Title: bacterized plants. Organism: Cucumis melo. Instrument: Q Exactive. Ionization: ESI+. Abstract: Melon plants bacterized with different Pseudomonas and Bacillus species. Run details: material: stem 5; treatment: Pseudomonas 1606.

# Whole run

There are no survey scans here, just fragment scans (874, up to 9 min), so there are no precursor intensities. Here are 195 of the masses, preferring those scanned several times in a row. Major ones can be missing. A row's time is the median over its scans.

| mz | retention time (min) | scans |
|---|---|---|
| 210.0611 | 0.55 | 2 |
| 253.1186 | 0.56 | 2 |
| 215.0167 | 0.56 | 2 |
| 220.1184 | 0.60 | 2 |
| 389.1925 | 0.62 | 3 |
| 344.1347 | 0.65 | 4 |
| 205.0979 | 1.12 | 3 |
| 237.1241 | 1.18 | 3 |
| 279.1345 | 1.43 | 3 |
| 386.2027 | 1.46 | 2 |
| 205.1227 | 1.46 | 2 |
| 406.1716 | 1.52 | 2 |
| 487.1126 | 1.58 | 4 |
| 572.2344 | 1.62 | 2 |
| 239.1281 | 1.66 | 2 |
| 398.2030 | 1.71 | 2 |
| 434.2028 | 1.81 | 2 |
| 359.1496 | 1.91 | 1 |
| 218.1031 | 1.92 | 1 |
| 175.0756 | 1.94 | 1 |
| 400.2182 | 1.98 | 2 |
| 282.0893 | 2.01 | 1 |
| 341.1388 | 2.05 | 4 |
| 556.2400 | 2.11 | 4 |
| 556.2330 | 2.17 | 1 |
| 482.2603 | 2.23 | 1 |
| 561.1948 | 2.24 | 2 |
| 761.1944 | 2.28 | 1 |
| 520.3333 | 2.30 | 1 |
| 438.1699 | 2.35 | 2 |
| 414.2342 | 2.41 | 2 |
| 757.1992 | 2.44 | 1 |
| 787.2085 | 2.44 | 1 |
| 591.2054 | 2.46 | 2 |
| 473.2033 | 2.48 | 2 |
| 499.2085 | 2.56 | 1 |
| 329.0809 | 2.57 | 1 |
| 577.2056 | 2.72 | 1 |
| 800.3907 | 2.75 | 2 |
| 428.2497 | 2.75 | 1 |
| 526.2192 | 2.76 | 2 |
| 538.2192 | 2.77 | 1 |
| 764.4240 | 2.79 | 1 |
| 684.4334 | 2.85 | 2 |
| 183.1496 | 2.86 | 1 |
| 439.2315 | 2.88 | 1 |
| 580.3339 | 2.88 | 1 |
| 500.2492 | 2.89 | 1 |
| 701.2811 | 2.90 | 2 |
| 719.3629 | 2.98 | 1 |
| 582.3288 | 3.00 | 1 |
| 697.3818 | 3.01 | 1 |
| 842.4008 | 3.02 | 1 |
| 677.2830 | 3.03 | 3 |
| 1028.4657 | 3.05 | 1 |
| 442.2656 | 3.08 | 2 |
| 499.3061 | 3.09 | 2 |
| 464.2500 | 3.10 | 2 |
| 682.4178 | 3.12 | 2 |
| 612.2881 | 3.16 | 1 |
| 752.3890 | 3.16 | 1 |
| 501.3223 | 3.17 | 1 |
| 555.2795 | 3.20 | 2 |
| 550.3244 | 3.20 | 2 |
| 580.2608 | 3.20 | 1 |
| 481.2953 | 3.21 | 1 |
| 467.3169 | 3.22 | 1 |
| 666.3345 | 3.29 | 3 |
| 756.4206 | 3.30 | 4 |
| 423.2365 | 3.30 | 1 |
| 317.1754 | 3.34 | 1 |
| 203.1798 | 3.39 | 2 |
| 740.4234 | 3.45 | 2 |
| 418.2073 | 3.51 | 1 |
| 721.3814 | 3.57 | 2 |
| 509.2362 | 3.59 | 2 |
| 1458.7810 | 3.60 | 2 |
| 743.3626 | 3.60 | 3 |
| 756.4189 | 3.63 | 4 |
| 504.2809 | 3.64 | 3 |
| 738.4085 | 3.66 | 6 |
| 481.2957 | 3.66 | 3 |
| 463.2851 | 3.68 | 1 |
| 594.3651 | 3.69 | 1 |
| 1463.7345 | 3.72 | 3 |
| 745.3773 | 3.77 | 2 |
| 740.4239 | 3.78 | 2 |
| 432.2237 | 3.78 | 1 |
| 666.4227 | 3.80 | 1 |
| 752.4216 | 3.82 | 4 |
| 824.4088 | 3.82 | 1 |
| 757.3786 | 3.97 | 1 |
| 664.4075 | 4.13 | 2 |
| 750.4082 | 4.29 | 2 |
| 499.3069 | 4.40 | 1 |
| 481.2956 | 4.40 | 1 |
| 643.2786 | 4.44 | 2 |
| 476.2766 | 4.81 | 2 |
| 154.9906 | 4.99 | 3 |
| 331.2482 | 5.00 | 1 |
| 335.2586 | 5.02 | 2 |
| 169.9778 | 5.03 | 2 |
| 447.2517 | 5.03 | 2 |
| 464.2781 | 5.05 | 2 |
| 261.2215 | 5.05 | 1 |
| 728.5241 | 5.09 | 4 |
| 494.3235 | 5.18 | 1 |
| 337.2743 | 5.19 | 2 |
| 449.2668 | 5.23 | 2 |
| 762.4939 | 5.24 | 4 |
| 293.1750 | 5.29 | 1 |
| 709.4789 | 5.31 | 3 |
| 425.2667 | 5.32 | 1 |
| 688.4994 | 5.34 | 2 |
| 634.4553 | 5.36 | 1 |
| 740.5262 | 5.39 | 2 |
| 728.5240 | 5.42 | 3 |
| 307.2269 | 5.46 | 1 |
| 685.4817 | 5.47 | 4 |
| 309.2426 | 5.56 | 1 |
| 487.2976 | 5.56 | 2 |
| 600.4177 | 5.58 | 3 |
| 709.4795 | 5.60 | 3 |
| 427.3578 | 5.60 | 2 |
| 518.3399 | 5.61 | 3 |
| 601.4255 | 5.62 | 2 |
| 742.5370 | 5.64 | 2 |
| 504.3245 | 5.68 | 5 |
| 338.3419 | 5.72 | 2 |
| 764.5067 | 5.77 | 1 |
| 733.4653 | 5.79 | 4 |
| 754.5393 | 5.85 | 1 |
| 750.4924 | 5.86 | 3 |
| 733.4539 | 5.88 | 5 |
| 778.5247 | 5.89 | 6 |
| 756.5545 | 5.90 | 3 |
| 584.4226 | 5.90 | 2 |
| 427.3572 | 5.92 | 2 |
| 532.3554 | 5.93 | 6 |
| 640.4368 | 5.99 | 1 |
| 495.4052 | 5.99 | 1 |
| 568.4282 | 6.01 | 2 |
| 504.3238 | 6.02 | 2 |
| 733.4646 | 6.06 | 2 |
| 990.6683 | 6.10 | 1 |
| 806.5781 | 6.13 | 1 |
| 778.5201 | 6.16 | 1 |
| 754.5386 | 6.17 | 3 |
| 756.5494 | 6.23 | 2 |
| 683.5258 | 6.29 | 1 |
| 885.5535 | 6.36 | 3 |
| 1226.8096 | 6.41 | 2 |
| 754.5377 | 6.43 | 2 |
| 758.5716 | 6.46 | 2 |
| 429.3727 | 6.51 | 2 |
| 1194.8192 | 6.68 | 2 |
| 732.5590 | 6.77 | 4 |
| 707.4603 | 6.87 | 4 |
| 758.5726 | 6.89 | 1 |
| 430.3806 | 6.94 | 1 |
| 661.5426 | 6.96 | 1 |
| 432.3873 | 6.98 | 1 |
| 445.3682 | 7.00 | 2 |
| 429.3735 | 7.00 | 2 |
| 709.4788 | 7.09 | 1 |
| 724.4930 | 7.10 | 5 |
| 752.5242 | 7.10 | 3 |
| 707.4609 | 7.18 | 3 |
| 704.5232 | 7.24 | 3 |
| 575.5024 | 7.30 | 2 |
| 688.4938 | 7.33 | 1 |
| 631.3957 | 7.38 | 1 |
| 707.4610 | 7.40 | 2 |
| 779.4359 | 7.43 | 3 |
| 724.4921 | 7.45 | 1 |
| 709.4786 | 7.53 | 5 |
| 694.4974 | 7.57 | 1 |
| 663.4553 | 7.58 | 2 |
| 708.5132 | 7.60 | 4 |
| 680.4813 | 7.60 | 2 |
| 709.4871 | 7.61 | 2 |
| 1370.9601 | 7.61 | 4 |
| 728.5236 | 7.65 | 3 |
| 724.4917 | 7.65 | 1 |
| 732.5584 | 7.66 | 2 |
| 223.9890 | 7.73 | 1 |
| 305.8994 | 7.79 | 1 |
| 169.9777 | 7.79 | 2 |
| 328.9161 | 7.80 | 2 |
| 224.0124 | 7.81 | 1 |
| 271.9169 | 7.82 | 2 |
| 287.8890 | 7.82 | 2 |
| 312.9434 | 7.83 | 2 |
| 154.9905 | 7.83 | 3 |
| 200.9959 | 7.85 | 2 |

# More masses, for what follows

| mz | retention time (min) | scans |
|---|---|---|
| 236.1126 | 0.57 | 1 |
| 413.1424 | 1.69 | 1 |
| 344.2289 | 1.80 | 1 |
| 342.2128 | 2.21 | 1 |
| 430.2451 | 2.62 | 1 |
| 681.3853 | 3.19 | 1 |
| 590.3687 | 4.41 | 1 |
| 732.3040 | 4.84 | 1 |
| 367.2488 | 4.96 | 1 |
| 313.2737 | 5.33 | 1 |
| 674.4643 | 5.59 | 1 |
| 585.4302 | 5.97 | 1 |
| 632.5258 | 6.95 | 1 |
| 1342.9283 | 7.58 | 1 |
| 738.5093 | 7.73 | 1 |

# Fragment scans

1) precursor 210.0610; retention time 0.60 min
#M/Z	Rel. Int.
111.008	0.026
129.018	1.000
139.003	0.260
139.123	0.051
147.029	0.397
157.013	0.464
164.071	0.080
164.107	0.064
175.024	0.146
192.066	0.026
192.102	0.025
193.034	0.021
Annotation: Level 2: Citric acid | C6H8O7 | [M+NH4]+ | O=C(O)CC(O)(CC(=O)O)C(=O)O Regioisomers cannot be ruled out by MS2.
Annotated peaks: 111.008: C5H3O3+; 129.018: C5H5O4+; 147.029: C5H7O5+ (loss of CH5NO2); 157.013: C6H5O5+ (loss of 2 H2O + NH3); 175.024: C6H7O6+ (loss of H2O + NH3); 193.034: C6H9O7+ (loss of NH3)

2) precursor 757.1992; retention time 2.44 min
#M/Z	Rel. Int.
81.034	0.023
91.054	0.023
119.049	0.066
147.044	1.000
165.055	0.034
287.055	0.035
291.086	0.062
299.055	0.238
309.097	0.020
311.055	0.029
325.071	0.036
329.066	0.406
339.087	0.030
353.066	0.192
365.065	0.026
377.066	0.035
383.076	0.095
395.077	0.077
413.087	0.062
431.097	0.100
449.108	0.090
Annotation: Level 3: C36H36O18 | [M+H]+ | Isoorientin-2''-O-(6'''-(E)-P-coumaroyl)-glucoside or isomer | OCC1OC(c2c(O)cc3oc(-c4ccc(O)c(O)c4)cc(=O)c3c2O)C(OC2OC(COC(=O)C=Cc3ccc(O)cc3)C(O)C(O)C2O)C(O)C1O. (Phenylpropanoids and polyketides / Flavonoids).
Annotated peaks: 147.044: C9H7O2+; 165.055: C9H9O3+; 287.055: C15H11O6+; 291.086: C15H15O6+; 299.055: C16H11O6+; 309.097: C15H17O7+; 329.066: C17H13O7+; 353.066: C19H13O7+; 377.066: C21H13O7+; 383.076: C20H15O8+; 413.087: C21H17O9+; 449.108: C21H21O11+

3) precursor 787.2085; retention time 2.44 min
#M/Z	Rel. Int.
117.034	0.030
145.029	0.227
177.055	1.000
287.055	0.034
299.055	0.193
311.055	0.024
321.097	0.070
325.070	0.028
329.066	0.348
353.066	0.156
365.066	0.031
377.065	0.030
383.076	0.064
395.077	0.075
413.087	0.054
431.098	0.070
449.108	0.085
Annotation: COc1cc(C=CC(=O)OCC2OC(OC3C(c4c(O)cc5oc(-c6ccc(O)c(O)c6)cc(=O)c5c4O)OC(CO)C(O)C3O)C(O)C(O)C2O)ccc1O or a close isomer (C37H38O19, [M+H]+). Confidence 0.99. Class: Flavonoids.
Ranked candidates for C37H38O19 [M+H]+: 0.19 COc1cc(C=CC(=O)OCC2OC(OC3C(c4c(O)cc5oc(-c6ccc(O)c(O)c6)cc(=O)c5c4O)OC(CO)C(O)C3O)C(O)C(O)C2O)ccc1O; 0.08 7-O-(6-feruoylglucosyl)isoorientin, COc1cc(C=CC(=O)OCC2OC(Oc3cc4oc(-c5ccc(O)c(O)c5)cc(=O)c4c(O)c3C3OC(CO)C(O)C(O)C3O)C(O)C(O)C2O)ccc1O; 0.73 not listed
Annotated peaks: 145.029: C9H5O2+; 177.055: C10H9O3+; 299.055: C16H11O6+; 321.097: C16H17O7+; 329.066: C17H13O7+; 353.066: C19H13O7+; 383.076: C20H15O8+; 395.077: C21H15O8+; 413.087: C21H17O9+; 431.098: C21H19O10+; 449.108: C21H21O11+

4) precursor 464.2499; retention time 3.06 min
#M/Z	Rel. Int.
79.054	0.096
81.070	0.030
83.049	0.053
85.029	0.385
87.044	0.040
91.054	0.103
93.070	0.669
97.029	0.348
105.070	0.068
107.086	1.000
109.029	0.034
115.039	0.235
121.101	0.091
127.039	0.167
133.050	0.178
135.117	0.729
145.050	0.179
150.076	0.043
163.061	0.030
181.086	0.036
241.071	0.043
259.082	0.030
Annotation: [M+NH4]+ of C21H34O10; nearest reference C(OC1OC(COC2OCC(O)(CO)C2O)C(O)C(O)C1O)C1=CCC2CC1C2(C)C, or a close isomer. Ambiguous: [(1S,5R)-6,6-Dimethylbicyclo[3.1.1]hept-2-en-2-yl]methyl 6-O-alpha-L-arabinopyranosyl-beta-D-glucopyranoside (CC1(C)C2CC=C(COC3OC(COC4OCC(O)C(O)C4O)C(O)C(O)C3O)C1C2) fits too. Class: Lipids and lipid-like molecules > Prenol lipids.
Annotated peaks: 79.054: C6H7+; 85.029: C4H5O2+; 87.044: C4H7O2+; 91.054: C7H7+; 93.070: C7H9+; 97.029: C5H5O2+; 105.070: C8H9+; 107.086: C8H11+; 109.029: C6H5O2+; 115.039: C5H7O3+; 127.039: C6H7O3+; 133.050: C5H9O4+; 135.117: C10H15+; 145.050: C6H9O4+; 150.076: C5H12NO4+; 163.061: C6H11O5+; 241.071: C11H13O6+; 259.082: C11H15O7+

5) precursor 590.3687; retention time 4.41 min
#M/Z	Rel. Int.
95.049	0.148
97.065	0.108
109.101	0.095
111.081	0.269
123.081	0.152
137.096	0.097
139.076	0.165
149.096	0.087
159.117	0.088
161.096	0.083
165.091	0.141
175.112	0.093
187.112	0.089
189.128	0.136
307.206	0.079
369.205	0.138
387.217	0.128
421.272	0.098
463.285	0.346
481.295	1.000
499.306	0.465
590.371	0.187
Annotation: Tentatively CCC(=O)OC(C)(C)C=CC(=O)C(C)(O)C1C(O)CC2(C)C3CC=C4C(CC(O)C(=O)C4(C)C)C3(C)C(=O)CC12C (C33H48O8, [M+NH4]+). Confidence 0.62. Class: Steroids and steroid derivatives.
Ranked candidates for C33H48O8 [M+NH4]+: 0.62 CCC(=O)OC(C)(C)C=CC(=O)C(C)(O)C1C(O)CC2(C)C3CC=C4C(CC(O)C(=O)C4(C)C)C3(C)C(=O)CC12C; 0.38 not listed
Annotated peaks: 95.049: C6H7O+; 97.065: C6H9O+; 109.101: C8H13+; 111.081: C7H11O+; 123.081: C8H11O+; 137.096: C9H13O+; 139.076: C8H11O2+; 149.096: C10H13O+; 159.117: C12H15+; 161.096: C11H13O+; 165.091: C10H13O2+; 175.112: C12H15O+; 187.112: C13H15O+; 189.128: C13H17O+; 307.206: C22H27O+; 369.205: C23H29O4+; 387.217: C23H31O5+; 463.285: C30H39O4+; 481.295: C30H41O5+; 499.306: C30H43O6+ (loss of C3H9NO2); 590.371: C33H52NO8+ (precursor)

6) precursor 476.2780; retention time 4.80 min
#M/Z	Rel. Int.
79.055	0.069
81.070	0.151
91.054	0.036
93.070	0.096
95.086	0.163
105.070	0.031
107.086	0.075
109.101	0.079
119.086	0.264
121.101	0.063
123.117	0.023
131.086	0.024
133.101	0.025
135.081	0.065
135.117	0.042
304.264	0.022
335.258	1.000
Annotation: LPE 18:3, C23H42NO7P, [M+H]+; lysophosphatidylethanolamine by its class-specific fragments. Double-bond position and branching are not determined.
Annotated peaks: 79.055: C6H7+; 81.070: C6H9+; 93.070: C7H9+; 95.086: C7H11+; 107.086: C8H11+; 109.101: C8H13+; 119.086: C9H11+; 121.101: C9H13+; 135.081: C9H11O+; 135.117: C10H15+; 335.258: C21H35O3+

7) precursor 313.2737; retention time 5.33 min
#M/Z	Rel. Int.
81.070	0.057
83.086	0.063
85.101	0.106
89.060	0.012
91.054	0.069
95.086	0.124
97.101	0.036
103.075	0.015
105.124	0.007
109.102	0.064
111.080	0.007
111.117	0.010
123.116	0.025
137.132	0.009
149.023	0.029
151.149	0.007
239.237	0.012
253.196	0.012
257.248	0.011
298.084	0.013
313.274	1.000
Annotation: Likely the lipid MG 16:0 (C19H38O4, [M+H-H2O]+). Confidence 0.76.
Annotated peaks: 81.070: C6H9+; 83.086: C6H11+; 85.101: C6H13+; 91.054: C7H7+; 95.086: C7H11+; 97.101: C7H13+; 103.075: C5H11O2+; 109.102: C8H13+; 111.080: C7H11O+; 111.117: C8H15+; 123.116: C9H15+; 137.132: C10H17+; 151.149: C11H19+; 239.237: C16H31O+ (loss of C3H6O2); 257.248: C16H33O2+ (loss of C3H4O); 313.274: C19H37O3+ (precursor)

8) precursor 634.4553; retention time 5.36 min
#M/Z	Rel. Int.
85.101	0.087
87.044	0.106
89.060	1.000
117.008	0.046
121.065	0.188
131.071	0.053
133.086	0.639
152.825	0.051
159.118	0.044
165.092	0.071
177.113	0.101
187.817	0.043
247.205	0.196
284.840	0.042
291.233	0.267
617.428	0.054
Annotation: C33H60O10, [M+NH4]+: Nonoxynol-9 or an isomer (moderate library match). CCCCCCCCCc1ccc(OCCOCCOCCOCCOCCOCCOCCOCCOCCO)cc1. Compound class: Phenol ethers.
Annotated peaks: 85.101: C6H13+; 87.044: C4H7O2+; 89.060: C4H9O2+; 121.065: C8H9O+; 131.071: C6H11O3+; 133.086: C6H13O3+; 165.092: C10H13O2+; 177.113: C8H17O4+; 247.205: C17H27O+; 291.233: C19H31O2+; 617.428: C33H61O10+ (loss of NH3)

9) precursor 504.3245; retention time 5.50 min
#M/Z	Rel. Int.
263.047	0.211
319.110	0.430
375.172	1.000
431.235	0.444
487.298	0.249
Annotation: Tentatively CC(C)(C)c1cc2c(c(C(C)(C)C)c1)OP(=O)(O)Oc1c(cc(C(C)(C)C)cc1C(C)(C)C)C2 (C29H43O4P, [M+NH4]+). Confidence 0.63.
Ranked candidates for C29H43O4P [M+NH4]+: 0.63 CC(C)(C)c1cc2c(c(C(C)(C)C)c1)OP(=O)(O)Oc1c(cc(C(C)(C)C)cc1C(C)(C)C)C2; 0.37 not listed
Annotated peaks: 263.047: C13H12O4P+; 319.110: C17H20O4P+; 375.172: C21H28O4P+; 431.235: C25H36O4P+ (loss of C4H11N); 487.298: C29H44O4P+ (loss of NH3)

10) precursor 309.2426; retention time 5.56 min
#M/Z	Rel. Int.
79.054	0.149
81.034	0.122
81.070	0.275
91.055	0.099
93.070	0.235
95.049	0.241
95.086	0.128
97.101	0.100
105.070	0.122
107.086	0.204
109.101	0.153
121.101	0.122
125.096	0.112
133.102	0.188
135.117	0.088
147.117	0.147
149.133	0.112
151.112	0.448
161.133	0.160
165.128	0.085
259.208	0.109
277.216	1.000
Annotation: Likely the lipid FA 18:3;O methyl ester (C19H32O3, [M+H]+). Confidence 0.75.
Annotated peaks: 79.054: C6H7+; 81.034: C5H5O+; 81.070: C6H9+; 91.055: C7H7+; 93.070: C7H9+; 95.049: C6H7O+; 95.086: C7H11+; 97.101: C7H13+; 105.070: C8H9+; 107.086: C8H11+; 109.101: C8H13+; 121.101: C9H13+; 125.096: C8H13O+; 133.102: C10H13+; 135.117: C10H15+; 147.117: C11H15+; 149.133: C11H17+; 151.112: C10H15O+; 161.133: C12H17+; 165.128: C11H17O+; 277.216: C18H29O2+ (loss of CH4O)

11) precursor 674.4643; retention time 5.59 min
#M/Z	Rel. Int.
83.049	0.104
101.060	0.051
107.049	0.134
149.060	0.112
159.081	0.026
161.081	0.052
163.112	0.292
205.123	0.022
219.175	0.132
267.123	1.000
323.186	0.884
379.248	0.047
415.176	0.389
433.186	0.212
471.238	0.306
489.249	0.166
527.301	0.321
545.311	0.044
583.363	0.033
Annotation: [M+NH4]+ of C39H60O8, probably CC(C)(C)c1cc(CCC(=O)OCC(CO)(CO)COC(=O)CCc2cc(C(C)(C)C)c(O)c(C(C)(C)C)c2)cc(C(C)(C)C)c1O. Confidence 0.77. Class: Benzene and substituted derivatives.
Ranked candidates for C39H60O8 [M+NH4]+: 0.77 CC(C)(C)c1cc(CCC(=O)OCC(CO)(CO)COC(=O)CCc2cc(C(C)(C)C)c(O)c(C(C)(C)C)c2)cc(C(C)(C)C)c1O; 0.23 not listed
Annotated peaks: 83.049: C5H7O+; 101.060: C5H9O2+; 107.049: C7H7O+ hydroxybenzyl; 149.060: C9H9O2+; 161.081: C7H13O4+; 163.112: C11H15O+; 219.175: C15H23O+; 267.123: C14H19O5+; 323.186: C18H27O5+; 379.248: C22H35O5+; 433.186: C23H29O8+; 489.249: C27H37O8+; 545.311: C31H45O8+

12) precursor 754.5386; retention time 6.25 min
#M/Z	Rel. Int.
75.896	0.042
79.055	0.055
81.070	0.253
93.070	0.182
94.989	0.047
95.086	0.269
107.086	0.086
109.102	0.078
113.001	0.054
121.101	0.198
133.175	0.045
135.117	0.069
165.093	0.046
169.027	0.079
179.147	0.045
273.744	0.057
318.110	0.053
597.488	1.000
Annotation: Likely the lipid PA 39:5 (C42H73O8P, [M+NH4]+). Confidence 0.80.
Annotated peaks: 79.055: C6H7+; 81.070: C6H9+; 93.070: C7H9+; 94.989: CH4O3P+; 95.086: C7H11+; 107.086: C8H11+; 109.102: C8H13+; 113.001: CH6O4P+; 121.101: C9H13+; 135.117: C10H15+; 169.027: C4H10O5P+; 318.110: C13H21NO6P+

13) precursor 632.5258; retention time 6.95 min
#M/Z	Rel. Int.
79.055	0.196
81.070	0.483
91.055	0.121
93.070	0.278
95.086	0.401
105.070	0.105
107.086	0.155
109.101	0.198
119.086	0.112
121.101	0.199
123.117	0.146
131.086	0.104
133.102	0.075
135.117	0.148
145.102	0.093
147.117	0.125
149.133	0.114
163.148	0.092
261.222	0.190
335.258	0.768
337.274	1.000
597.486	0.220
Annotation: Lipid: DG 18:2_18:3 (C39H66O5, [M+NH4]+). Double-bond positions are not determined.
Annotated peaks: 79.055: C6H7+; 81.070: C6H9+; 91.055: C7H7+; 93.070: C7H9+; 95.086: C7H11+; 105.070: C8H9+; 107.086: C8H11+; 109.101: C8H13+; 119.086: C9H11+; 121.101: C9H13+; 123.117: C9H15+; 131.086: C10H11+; 133.102: C10H13+; 135.117: C10H15+; 145.102: C11H13+; 147.117: C11H15+; 149.133: C11H17+; 163.148: C12H19+; 261.222: C18H29O+; 335.258: C21H35O3+; 337.274: C21H37O3+; 597.486: C39H65O4+ (loss of H2O + NH3)

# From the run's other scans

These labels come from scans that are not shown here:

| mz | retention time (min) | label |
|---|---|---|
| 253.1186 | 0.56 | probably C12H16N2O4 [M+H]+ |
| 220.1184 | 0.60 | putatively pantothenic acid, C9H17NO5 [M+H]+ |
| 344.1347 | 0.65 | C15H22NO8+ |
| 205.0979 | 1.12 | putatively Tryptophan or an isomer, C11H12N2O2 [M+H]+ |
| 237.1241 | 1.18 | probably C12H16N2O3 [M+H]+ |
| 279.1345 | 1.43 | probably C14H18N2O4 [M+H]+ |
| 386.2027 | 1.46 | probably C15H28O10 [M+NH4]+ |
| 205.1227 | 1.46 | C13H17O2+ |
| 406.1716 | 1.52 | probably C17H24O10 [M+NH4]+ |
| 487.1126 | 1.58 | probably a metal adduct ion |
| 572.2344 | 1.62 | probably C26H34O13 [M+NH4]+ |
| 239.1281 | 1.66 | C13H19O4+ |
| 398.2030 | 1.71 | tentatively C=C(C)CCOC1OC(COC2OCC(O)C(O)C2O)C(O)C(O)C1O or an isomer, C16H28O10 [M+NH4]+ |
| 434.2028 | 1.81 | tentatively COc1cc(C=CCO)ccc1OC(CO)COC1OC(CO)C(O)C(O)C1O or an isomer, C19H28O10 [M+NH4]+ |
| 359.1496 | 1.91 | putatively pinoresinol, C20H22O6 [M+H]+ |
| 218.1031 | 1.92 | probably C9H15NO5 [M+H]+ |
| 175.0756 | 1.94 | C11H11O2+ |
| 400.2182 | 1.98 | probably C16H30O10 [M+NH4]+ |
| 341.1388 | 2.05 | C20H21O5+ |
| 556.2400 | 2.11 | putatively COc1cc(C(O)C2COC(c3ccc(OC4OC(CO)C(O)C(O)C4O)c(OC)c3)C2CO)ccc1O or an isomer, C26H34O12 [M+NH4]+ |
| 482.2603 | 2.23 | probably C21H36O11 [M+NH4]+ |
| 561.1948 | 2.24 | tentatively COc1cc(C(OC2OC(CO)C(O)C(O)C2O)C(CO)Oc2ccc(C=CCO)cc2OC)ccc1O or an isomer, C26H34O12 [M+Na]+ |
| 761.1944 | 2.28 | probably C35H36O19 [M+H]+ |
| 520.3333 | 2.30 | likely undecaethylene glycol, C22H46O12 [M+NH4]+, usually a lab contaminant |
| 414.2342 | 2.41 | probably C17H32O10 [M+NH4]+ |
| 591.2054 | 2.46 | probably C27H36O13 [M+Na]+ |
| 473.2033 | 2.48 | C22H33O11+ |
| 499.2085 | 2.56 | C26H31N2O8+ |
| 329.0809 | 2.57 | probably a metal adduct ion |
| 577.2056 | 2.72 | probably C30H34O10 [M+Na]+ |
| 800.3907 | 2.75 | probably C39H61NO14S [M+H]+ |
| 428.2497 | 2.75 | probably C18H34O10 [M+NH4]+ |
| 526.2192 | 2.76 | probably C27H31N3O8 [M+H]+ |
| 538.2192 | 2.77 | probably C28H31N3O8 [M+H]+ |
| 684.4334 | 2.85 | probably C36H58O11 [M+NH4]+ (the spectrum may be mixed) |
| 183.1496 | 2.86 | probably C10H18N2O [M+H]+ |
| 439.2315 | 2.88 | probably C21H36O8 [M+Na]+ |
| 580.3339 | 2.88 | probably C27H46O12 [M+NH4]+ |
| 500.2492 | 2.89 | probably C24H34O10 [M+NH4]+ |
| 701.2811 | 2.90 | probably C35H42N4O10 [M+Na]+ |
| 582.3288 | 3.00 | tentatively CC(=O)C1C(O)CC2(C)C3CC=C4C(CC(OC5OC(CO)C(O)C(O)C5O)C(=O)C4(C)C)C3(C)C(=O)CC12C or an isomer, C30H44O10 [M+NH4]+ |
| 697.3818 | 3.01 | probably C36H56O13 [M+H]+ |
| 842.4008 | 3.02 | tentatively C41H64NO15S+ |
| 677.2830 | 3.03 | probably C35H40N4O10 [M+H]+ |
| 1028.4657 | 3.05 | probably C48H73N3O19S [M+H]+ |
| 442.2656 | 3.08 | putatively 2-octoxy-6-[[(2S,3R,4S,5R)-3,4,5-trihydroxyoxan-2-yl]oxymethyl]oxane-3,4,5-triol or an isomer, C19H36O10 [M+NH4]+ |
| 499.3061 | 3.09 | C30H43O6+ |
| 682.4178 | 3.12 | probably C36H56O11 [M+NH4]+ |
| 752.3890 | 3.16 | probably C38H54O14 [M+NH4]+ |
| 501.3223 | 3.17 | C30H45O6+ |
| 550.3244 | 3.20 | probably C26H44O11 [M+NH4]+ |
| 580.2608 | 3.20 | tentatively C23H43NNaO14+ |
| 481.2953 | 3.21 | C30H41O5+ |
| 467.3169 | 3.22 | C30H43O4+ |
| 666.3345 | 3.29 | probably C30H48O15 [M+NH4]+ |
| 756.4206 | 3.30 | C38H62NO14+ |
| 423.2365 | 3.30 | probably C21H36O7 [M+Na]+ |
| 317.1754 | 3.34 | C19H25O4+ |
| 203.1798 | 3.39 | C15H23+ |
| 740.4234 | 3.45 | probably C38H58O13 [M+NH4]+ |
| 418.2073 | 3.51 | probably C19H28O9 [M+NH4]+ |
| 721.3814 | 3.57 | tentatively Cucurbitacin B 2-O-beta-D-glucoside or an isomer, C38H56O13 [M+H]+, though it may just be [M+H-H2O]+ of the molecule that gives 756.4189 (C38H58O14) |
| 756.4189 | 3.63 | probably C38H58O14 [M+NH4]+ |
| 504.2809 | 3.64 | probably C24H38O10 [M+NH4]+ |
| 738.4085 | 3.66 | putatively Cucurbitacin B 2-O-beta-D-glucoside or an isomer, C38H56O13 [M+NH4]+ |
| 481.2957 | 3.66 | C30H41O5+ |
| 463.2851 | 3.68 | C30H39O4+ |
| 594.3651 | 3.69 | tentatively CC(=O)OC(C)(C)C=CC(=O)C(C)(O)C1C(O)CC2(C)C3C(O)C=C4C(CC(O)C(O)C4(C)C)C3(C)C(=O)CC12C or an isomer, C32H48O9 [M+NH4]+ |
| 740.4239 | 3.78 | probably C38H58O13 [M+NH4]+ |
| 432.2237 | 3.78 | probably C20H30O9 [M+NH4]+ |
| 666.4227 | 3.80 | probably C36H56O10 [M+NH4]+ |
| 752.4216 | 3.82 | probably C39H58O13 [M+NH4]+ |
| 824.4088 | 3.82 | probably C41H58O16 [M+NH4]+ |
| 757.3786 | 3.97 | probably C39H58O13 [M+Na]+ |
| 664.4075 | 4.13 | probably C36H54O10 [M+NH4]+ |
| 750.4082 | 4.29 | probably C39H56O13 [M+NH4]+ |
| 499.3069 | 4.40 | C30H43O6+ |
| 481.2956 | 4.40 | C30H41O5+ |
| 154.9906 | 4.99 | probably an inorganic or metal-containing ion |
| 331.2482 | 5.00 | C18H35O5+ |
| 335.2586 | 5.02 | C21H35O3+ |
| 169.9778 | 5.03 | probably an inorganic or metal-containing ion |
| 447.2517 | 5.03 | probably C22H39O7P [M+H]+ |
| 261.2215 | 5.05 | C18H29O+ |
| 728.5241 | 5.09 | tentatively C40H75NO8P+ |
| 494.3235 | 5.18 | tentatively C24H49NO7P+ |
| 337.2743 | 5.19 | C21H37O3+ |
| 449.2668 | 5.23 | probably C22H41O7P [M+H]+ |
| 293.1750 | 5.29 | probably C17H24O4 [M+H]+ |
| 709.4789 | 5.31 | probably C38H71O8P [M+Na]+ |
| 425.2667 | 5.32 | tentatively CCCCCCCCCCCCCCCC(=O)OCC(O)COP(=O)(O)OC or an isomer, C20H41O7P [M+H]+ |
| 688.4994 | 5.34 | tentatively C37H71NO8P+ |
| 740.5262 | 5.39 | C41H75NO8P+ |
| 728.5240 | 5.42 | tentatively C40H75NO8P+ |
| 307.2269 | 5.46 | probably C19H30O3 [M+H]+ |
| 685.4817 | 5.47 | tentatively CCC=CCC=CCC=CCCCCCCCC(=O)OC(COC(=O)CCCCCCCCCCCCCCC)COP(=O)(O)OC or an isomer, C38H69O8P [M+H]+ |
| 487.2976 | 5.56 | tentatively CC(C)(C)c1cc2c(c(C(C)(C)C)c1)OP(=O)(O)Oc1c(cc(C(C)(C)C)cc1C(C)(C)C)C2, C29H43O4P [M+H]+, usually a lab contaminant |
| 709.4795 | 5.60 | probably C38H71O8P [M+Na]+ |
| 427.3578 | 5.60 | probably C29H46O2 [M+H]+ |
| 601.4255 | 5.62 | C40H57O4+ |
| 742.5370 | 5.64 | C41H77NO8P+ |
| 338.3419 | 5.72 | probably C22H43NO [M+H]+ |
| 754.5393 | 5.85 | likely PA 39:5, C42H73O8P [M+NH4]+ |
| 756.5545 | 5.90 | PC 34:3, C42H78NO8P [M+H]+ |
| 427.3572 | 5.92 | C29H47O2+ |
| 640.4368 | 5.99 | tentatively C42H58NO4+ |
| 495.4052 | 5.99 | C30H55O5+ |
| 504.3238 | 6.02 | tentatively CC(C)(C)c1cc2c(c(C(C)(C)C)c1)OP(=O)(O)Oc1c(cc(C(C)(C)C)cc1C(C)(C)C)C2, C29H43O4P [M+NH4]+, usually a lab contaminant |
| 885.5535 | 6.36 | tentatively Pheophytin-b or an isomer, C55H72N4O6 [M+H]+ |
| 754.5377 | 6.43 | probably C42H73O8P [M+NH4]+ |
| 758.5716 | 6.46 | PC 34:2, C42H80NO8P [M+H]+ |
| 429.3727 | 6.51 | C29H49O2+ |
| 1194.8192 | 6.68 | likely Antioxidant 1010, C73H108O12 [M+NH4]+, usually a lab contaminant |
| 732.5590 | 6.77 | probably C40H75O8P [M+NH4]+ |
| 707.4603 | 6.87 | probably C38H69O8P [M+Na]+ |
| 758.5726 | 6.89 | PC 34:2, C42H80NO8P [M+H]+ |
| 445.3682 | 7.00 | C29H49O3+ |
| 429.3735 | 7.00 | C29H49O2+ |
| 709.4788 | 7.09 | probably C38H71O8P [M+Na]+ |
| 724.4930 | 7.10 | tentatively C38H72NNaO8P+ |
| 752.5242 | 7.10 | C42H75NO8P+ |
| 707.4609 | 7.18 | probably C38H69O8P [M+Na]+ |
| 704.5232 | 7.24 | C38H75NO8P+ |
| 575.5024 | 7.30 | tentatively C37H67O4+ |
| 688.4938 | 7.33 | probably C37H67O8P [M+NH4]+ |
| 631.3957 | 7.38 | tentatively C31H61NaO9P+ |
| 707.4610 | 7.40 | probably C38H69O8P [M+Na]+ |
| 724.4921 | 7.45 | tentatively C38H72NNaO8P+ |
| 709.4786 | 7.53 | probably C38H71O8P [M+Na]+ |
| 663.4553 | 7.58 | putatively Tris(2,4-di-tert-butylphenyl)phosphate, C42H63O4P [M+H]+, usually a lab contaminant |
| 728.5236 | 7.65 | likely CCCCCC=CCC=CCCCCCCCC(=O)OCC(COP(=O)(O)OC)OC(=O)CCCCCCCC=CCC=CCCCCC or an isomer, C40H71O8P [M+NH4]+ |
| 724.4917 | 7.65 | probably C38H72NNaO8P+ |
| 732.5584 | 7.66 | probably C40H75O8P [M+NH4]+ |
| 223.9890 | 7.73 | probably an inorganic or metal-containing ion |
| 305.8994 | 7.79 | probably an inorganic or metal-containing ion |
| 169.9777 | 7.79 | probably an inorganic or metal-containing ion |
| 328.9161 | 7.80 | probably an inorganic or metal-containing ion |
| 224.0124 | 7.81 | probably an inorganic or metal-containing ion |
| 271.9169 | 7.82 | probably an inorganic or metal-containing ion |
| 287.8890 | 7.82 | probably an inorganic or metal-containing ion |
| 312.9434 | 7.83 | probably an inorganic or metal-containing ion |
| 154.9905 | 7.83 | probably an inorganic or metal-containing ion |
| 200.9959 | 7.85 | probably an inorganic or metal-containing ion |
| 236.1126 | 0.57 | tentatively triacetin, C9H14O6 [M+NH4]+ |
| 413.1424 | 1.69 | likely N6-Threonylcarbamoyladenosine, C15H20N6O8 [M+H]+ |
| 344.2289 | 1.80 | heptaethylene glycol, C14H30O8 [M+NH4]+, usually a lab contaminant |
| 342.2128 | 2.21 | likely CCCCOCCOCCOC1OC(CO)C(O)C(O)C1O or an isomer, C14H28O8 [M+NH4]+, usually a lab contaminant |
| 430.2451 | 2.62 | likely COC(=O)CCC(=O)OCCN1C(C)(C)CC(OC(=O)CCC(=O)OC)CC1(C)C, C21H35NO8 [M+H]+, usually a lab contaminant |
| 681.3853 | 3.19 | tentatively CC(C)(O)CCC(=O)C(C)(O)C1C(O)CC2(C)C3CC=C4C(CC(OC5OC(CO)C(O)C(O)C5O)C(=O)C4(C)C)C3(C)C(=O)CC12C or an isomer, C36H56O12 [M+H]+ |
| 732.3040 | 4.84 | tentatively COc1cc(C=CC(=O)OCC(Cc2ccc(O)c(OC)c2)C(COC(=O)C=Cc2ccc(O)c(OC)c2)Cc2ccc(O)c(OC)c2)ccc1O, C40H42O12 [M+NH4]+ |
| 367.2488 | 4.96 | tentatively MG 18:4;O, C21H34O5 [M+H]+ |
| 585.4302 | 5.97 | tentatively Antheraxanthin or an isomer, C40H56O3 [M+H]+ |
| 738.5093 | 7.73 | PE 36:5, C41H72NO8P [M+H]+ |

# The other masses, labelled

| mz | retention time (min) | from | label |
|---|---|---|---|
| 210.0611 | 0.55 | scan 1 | putatively Citric acid, C6H8O7 [M+NH4]+ |
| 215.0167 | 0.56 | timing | probably [M+Na]+ of the molecule that gives 210.0611 (putatively Citric acid) |
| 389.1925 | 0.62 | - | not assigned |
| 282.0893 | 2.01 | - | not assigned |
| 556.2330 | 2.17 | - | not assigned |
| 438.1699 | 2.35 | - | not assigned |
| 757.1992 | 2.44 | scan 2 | tentatively Isoorientin-2''-O-(6'''-(E)-P-coumaroyl)-glucoside or an isomer, C36H36O18 [M+H]+ |
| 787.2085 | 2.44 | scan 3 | COc1cc(C=CC(=O)OCC2OC(OC3C(c4c(O)cc5oc(-c6ccc(O)c(O)c6)cc(=O)c5c4O)OC(CO)C(O)C3O)C(O)C(O)C2O)ccc1O or an isomer, C37H38O19 [M+H]+ |
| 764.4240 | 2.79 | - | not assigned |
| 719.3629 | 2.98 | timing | probably [M+Na]+ of the molecule that gives 697.3818 (C36H56O13) |
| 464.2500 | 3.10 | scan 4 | tentatively CC1(C)C2CC=C(COC3OC(COC4OCC(O)(CO)C4O)C(O)C(O)C3O)C1C2 or an isomer, C21H34O10 [M+NH4]+ |
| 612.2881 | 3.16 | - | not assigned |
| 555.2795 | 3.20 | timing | probably [M+Na]+ of the molecule that gives 550.3244 (C26H44O11) |
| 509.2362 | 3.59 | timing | probably [M+Na]+ of the molecule that gives 504.2809 (C24H38O10) |
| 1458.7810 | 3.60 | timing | probably [2M+NH4]+ of the molecule that gives 738.4085 (putatively Cucurbitacin B 2-O-beta-D-glucoside or an isomer) |
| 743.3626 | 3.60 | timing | probably [M+Na]+ of the molecule that gives 738.4085 (putatively Cucurbitacin B 2-O-beta-D-glucoside or an isomer) |
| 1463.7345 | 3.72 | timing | probably [2M+Na]+ of the molecule that gives 738.4085 (putatively Cucurbitacin B 2-O-beta-D-glucoside or an isomer) |
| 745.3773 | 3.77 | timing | probably [M+Na]+ of the molecule that gives 740.4239 (C38H58O13) |
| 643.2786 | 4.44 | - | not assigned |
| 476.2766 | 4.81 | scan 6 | LPE 18:3, C23H42NO7P [M+H]+ |
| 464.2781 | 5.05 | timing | probably [M+NH4]+ of the molecule that gives 447.2517 (C22H39O7P) |
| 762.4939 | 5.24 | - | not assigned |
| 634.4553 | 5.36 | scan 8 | tentatively Nonoxynol-9 or an isomer, C33H60O10 [M+NH4]+, usually a lab contaminant |
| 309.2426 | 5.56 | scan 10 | likely FA 18:3;O methyl ester, C19H32O3 [M+H]+ |
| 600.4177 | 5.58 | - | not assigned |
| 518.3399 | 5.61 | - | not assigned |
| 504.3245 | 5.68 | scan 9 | tentatively CC(C)(C)c1cc2c(c(C(C)(C)C)c1)OP(=O)(O)Oc1c(cc(C(C)(C)C)cc1C(C)(C)C)C2, C29H43O4P [M+NH4]+, usually a lab contaminant |
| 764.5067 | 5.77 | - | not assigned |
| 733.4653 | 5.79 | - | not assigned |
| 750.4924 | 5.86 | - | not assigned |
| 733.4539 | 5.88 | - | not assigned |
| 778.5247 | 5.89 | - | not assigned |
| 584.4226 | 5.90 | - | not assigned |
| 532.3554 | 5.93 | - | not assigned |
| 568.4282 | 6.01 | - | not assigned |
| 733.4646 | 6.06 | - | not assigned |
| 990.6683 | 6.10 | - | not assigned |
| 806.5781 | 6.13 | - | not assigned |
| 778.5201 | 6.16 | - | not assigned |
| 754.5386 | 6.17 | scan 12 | likely PA 39:5, C42H73O8P [M+NH4]+ |
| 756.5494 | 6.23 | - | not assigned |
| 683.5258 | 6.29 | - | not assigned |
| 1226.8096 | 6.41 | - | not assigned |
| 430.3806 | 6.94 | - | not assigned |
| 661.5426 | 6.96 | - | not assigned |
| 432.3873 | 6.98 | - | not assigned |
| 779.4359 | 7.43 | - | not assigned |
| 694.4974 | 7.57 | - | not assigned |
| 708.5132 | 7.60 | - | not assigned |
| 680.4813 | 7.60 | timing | probably [M+NH4]+ of the molecule that gives 663.4553 (putatively Tris(2,4-di-tert-butylphenyl)phosphate), usually a lab contaminant |
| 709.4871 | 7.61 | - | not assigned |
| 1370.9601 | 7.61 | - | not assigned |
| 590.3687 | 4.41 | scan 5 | tentatively CCC(=O)OC(C)(C)C=CC(=O)C(C)(O)C1C(O)CC2(C)C3CC=C4C(CC(O)C(=O)C4(C)C)C3(C)C(=O)CC12C, C33H48O8 [M+NH4]+ |
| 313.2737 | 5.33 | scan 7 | likely MG 16:0, C19H38O4 [M+H-H2O]+ |
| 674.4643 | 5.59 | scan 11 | likely CC(C)(C)c1cc(CCC(=O)OCC(CO)(CO)COC(=O)CCc2cc(C(C)(C)C)c(O)c(C(C)(C)C)c2)cc(C(C)(C)C)c1O, C39H60O8 [M+NH4]+, usually a lab contaminant |
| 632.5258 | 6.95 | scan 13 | DG 18:2_18:3, C39H66O5 [M+NH4]+ |
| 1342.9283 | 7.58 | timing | probably [2M+NH4]+ of the molecule that gives 663.4553 (putatively Tris(2,4-di-tert-butylphenyl)phosphate), usually a lab contaminant |

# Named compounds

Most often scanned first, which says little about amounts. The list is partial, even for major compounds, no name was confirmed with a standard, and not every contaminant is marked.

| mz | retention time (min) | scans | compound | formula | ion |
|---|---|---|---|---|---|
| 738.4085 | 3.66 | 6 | putatively Cucurbitacin B 2-O-beta-D-glucoside or an isomer | C38H56O13 | [M+NH4]+ |
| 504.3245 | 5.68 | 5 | tentatively CC(C)(C)c1cc2c(c(C(C)(C)C)c1)OP(=O)(O)Oc1c(cc(C(C)(C)C)cc1C(C)(C)C)C2, usually a lab contaminant | C29H43O4P | [M+NH4]+ |
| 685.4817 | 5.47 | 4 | tentatively CCC=CCC=CCC=CCCCCCCCC(=O)OC(COC(=O)CCCCCCCCCCCCCCC)COP(=O)(O)OC or an isomer | C38H69O8P | [M+H]+ |
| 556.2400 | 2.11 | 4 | putatively COc1cc(C(O)C2COC(c3ccc(OC4OC(CO)C(O)C(O)C4O)c(OC)c3)C2CO)ccc1O or an isomer | C26H34O12 | [M+NH4]+ |
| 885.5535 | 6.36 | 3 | tentatively Pheophytin-b or an isomer | C55H72N4O6 | [M+H]+ |
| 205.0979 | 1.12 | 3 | putatively Tryptophan or an isomer | C11H12N2O2 | [M+H]+ |
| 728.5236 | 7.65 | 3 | likely CCCCCC=CCC=CCCCCCCCC(=O)OCC(COP(=O)(O)OC)OC(=O)CCCCCCCC=CCC=CCCCCC or an isomer | C40H71O8P | [M+NH4]+ |
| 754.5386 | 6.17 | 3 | likely PA 39:5 | C42H73O8P | [M+NH4]+ |
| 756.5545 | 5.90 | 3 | PC 34:3 | C42H78NO8P | [M+H]+ |
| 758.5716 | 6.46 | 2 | PC 34:2 | C42H80NO8P | [M+H]+ |
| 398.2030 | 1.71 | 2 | tentatively C=C(C)CCOC1OC(COC2OCC(O)C(O)C2O)C(O)C(O)C1O or an isomer | C16H28O10 | [M+NH4]+ |
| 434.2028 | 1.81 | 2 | tentatively COc1cc(C=CCO)ccc1OC(CO)COC1OC(CO)C(O)C(O)C1O or an isomer | C19H28O10 | [M+NH4]+ |
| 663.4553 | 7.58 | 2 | putatively Tris(2,4-di-tert-butylphenyl)phosphate, usually a lab contaminant | C42H63O4P | [M+H]+ |
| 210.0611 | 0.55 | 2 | putatively Citric acid | C6H8O7 | [M+NH4]+ |
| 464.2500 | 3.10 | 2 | tentatively CC1(C)C2CC=C(COC3OC(COC4OCC(O)(CO)C4O)C(O)C(O)C3O)C1C2 or an isomer | C21H34O10 | [M+NH4]+ |
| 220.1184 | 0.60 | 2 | putatively pantothenic acid | C9H17NO5 | [M+H]+ |
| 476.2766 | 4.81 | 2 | LPE 18:3 | C23H42NO7P | [M+H]+ |
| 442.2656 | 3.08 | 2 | putatively 2-octoxy-6-[[(2S,3R,4S,5R)-3,4,5-trihydroxyoxan-2-yl]oxymethyl]oxane-3,4,5-triol or an isomer | C19H36O10 | [M+NH4]+ |
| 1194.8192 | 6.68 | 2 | likely Antioxidant 1010, usually a lab contaminant | C73H108O12 | [M+NH4]+ |
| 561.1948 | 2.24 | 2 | tentatively COc1cc(C(OC2OC(CO)C(O)C(O)C2O)C(CO)Oc2ccc(C=CCO)cc2OC)ccc1O or an isomer | C26H34O12 | [M+Na]+ |
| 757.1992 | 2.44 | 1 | tentatively Isoorientin-2''-O-(6'''-(E)-P-coumaroyl)-glucoside or an isomer | C36H36O18 | [M+H]+ |
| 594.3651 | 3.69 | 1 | tentatively CC(=O)OC(C)(C)C=CC(=O)C(C)(O)C1C(O)CC2(C)C3C(O)C=C4C(CC(O)C(O)C4(C)C)C3(C)C(=O)CC12C or an isomer | C32H48O9 | [M+NH4]+ |
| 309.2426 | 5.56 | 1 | likely FA 18:3;O methyl ester | C19H32O3 | [M+H]+ |
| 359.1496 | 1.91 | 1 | putatively pinoresinol | C20H22O6 | [M+H]+ |
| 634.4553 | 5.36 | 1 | tentatively Nonoxynol-9 or an isomer, usually a lab contaminant | C33H60O10 | [M+NH4]+ |
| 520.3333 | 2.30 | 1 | likely undecaethylene glycol, usually a lab contaminant | C22H46O12 | [M+NH4]+ |
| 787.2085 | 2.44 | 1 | COc1cc(C=CC(=O)OCC2OC(OC3C(c4c(O)cc5oc(-c6ccc(O)c(O)c6)cc(=O)c5c4O)OC(CO)C(O)C3O)C(O)C(O)C2O)ccc1O or an isomer | C37H38O19 | [M+H]+ |
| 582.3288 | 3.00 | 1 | tentatively CC(=O)C1C(O)CC2(C)C3CC=C4C(CC(OC5OC(CO)C(O)C(O)C5O)C(=O)C4(C)C)C3(C)C(=O)CC12C or an isomer | C30H44O10 | [M+NH4]+ |
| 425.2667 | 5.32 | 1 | tentatively CCCCCCCCCCCCCCCC(=O)OCC(O)COP(=O)(O)OC or an isomer | C20H41O7P | [M+H]+ |
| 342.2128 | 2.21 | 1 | likely CCCCOCCOCCOC1OC(CO)C(O)C(O)C1O or an isomer, usually a lab contaminant | C14H28O8 | [M+NH4]+ |
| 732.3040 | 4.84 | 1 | tentatively COc1cc(C=CC(=O)OCC(Cc2ccc(O)c(OC)c2)C(COC(=O)C=Cc2ccc(O)c(OC)c2)Cc2ccc(O)c(OC)c2)ccc1O | C40H42O12 | [M+NH4]+ |
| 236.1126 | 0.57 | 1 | tentatively triacetin | C9H14O6 | [M+NH4]+ |
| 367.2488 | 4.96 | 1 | tentatively MG 18:4;O | C21H34O5 | [M+H]+ |
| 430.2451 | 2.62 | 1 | likely COC(=O)CCC(=O)OCCN1C(C)(C)CC(OC(=O)CCC(=O)OC)CC1(C)C, usually a lab contaminant | C21H35NO8 | [M+H]+ |
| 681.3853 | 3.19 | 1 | tentatively CC(C)(O)CCC(=O)C(C)(O)C1C(O)CC2(C)C3CC=C4C(CC(OC5OC(CO)C(O)C(O)C5O)C(=O)C4(C)C)C3(C)C(=O)CC12C or an isomer | C36H56O12 | [M+H]+ |
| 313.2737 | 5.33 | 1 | likely MG 16:0 | C19H38O4 | [M+H-H2O]+ |
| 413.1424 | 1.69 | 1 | likely N6-Threonylcarbamoyladenosine | C15H20N6O8 | [M+H]+ |
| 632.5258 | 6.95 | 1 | DG 18:2_18:3 | C39H66O5 | [M+NH4]+ |
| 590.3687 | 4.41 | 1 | tentatively CCC(=O)OC(C)(C)C=CC(=O)C(C)(O)C1C(O)CC2(C)C3CC=C4C(CC(O)C(=O)C4(C)C)C3(C)C(=O)CC12C | C33H48O8 | [M+NH4]+ |
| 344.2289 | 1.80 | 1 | heptaethylene glycol, usually a lab contaminant | C14H30O8 | [M+NH4]+ |
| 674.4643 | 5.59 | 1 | likely CC(C)(C)c1cc(CCC(=O)OCC(CO)(CO)COC(=O)CCc2cc(C(C)(C)C)c(O)c(C(C)(C)C)c2)cc(C(C)(C)C)c1O, usually a lab contaminant | C39H60O8 | [M+NH4]+ |
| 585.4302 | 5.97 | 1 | tentatively Antheraxanthin or an isomer | C40H56O3 | [M+H]+ |
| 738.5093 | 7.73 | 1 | PE 36:5 | C41H72NO8P | [M+H]+ |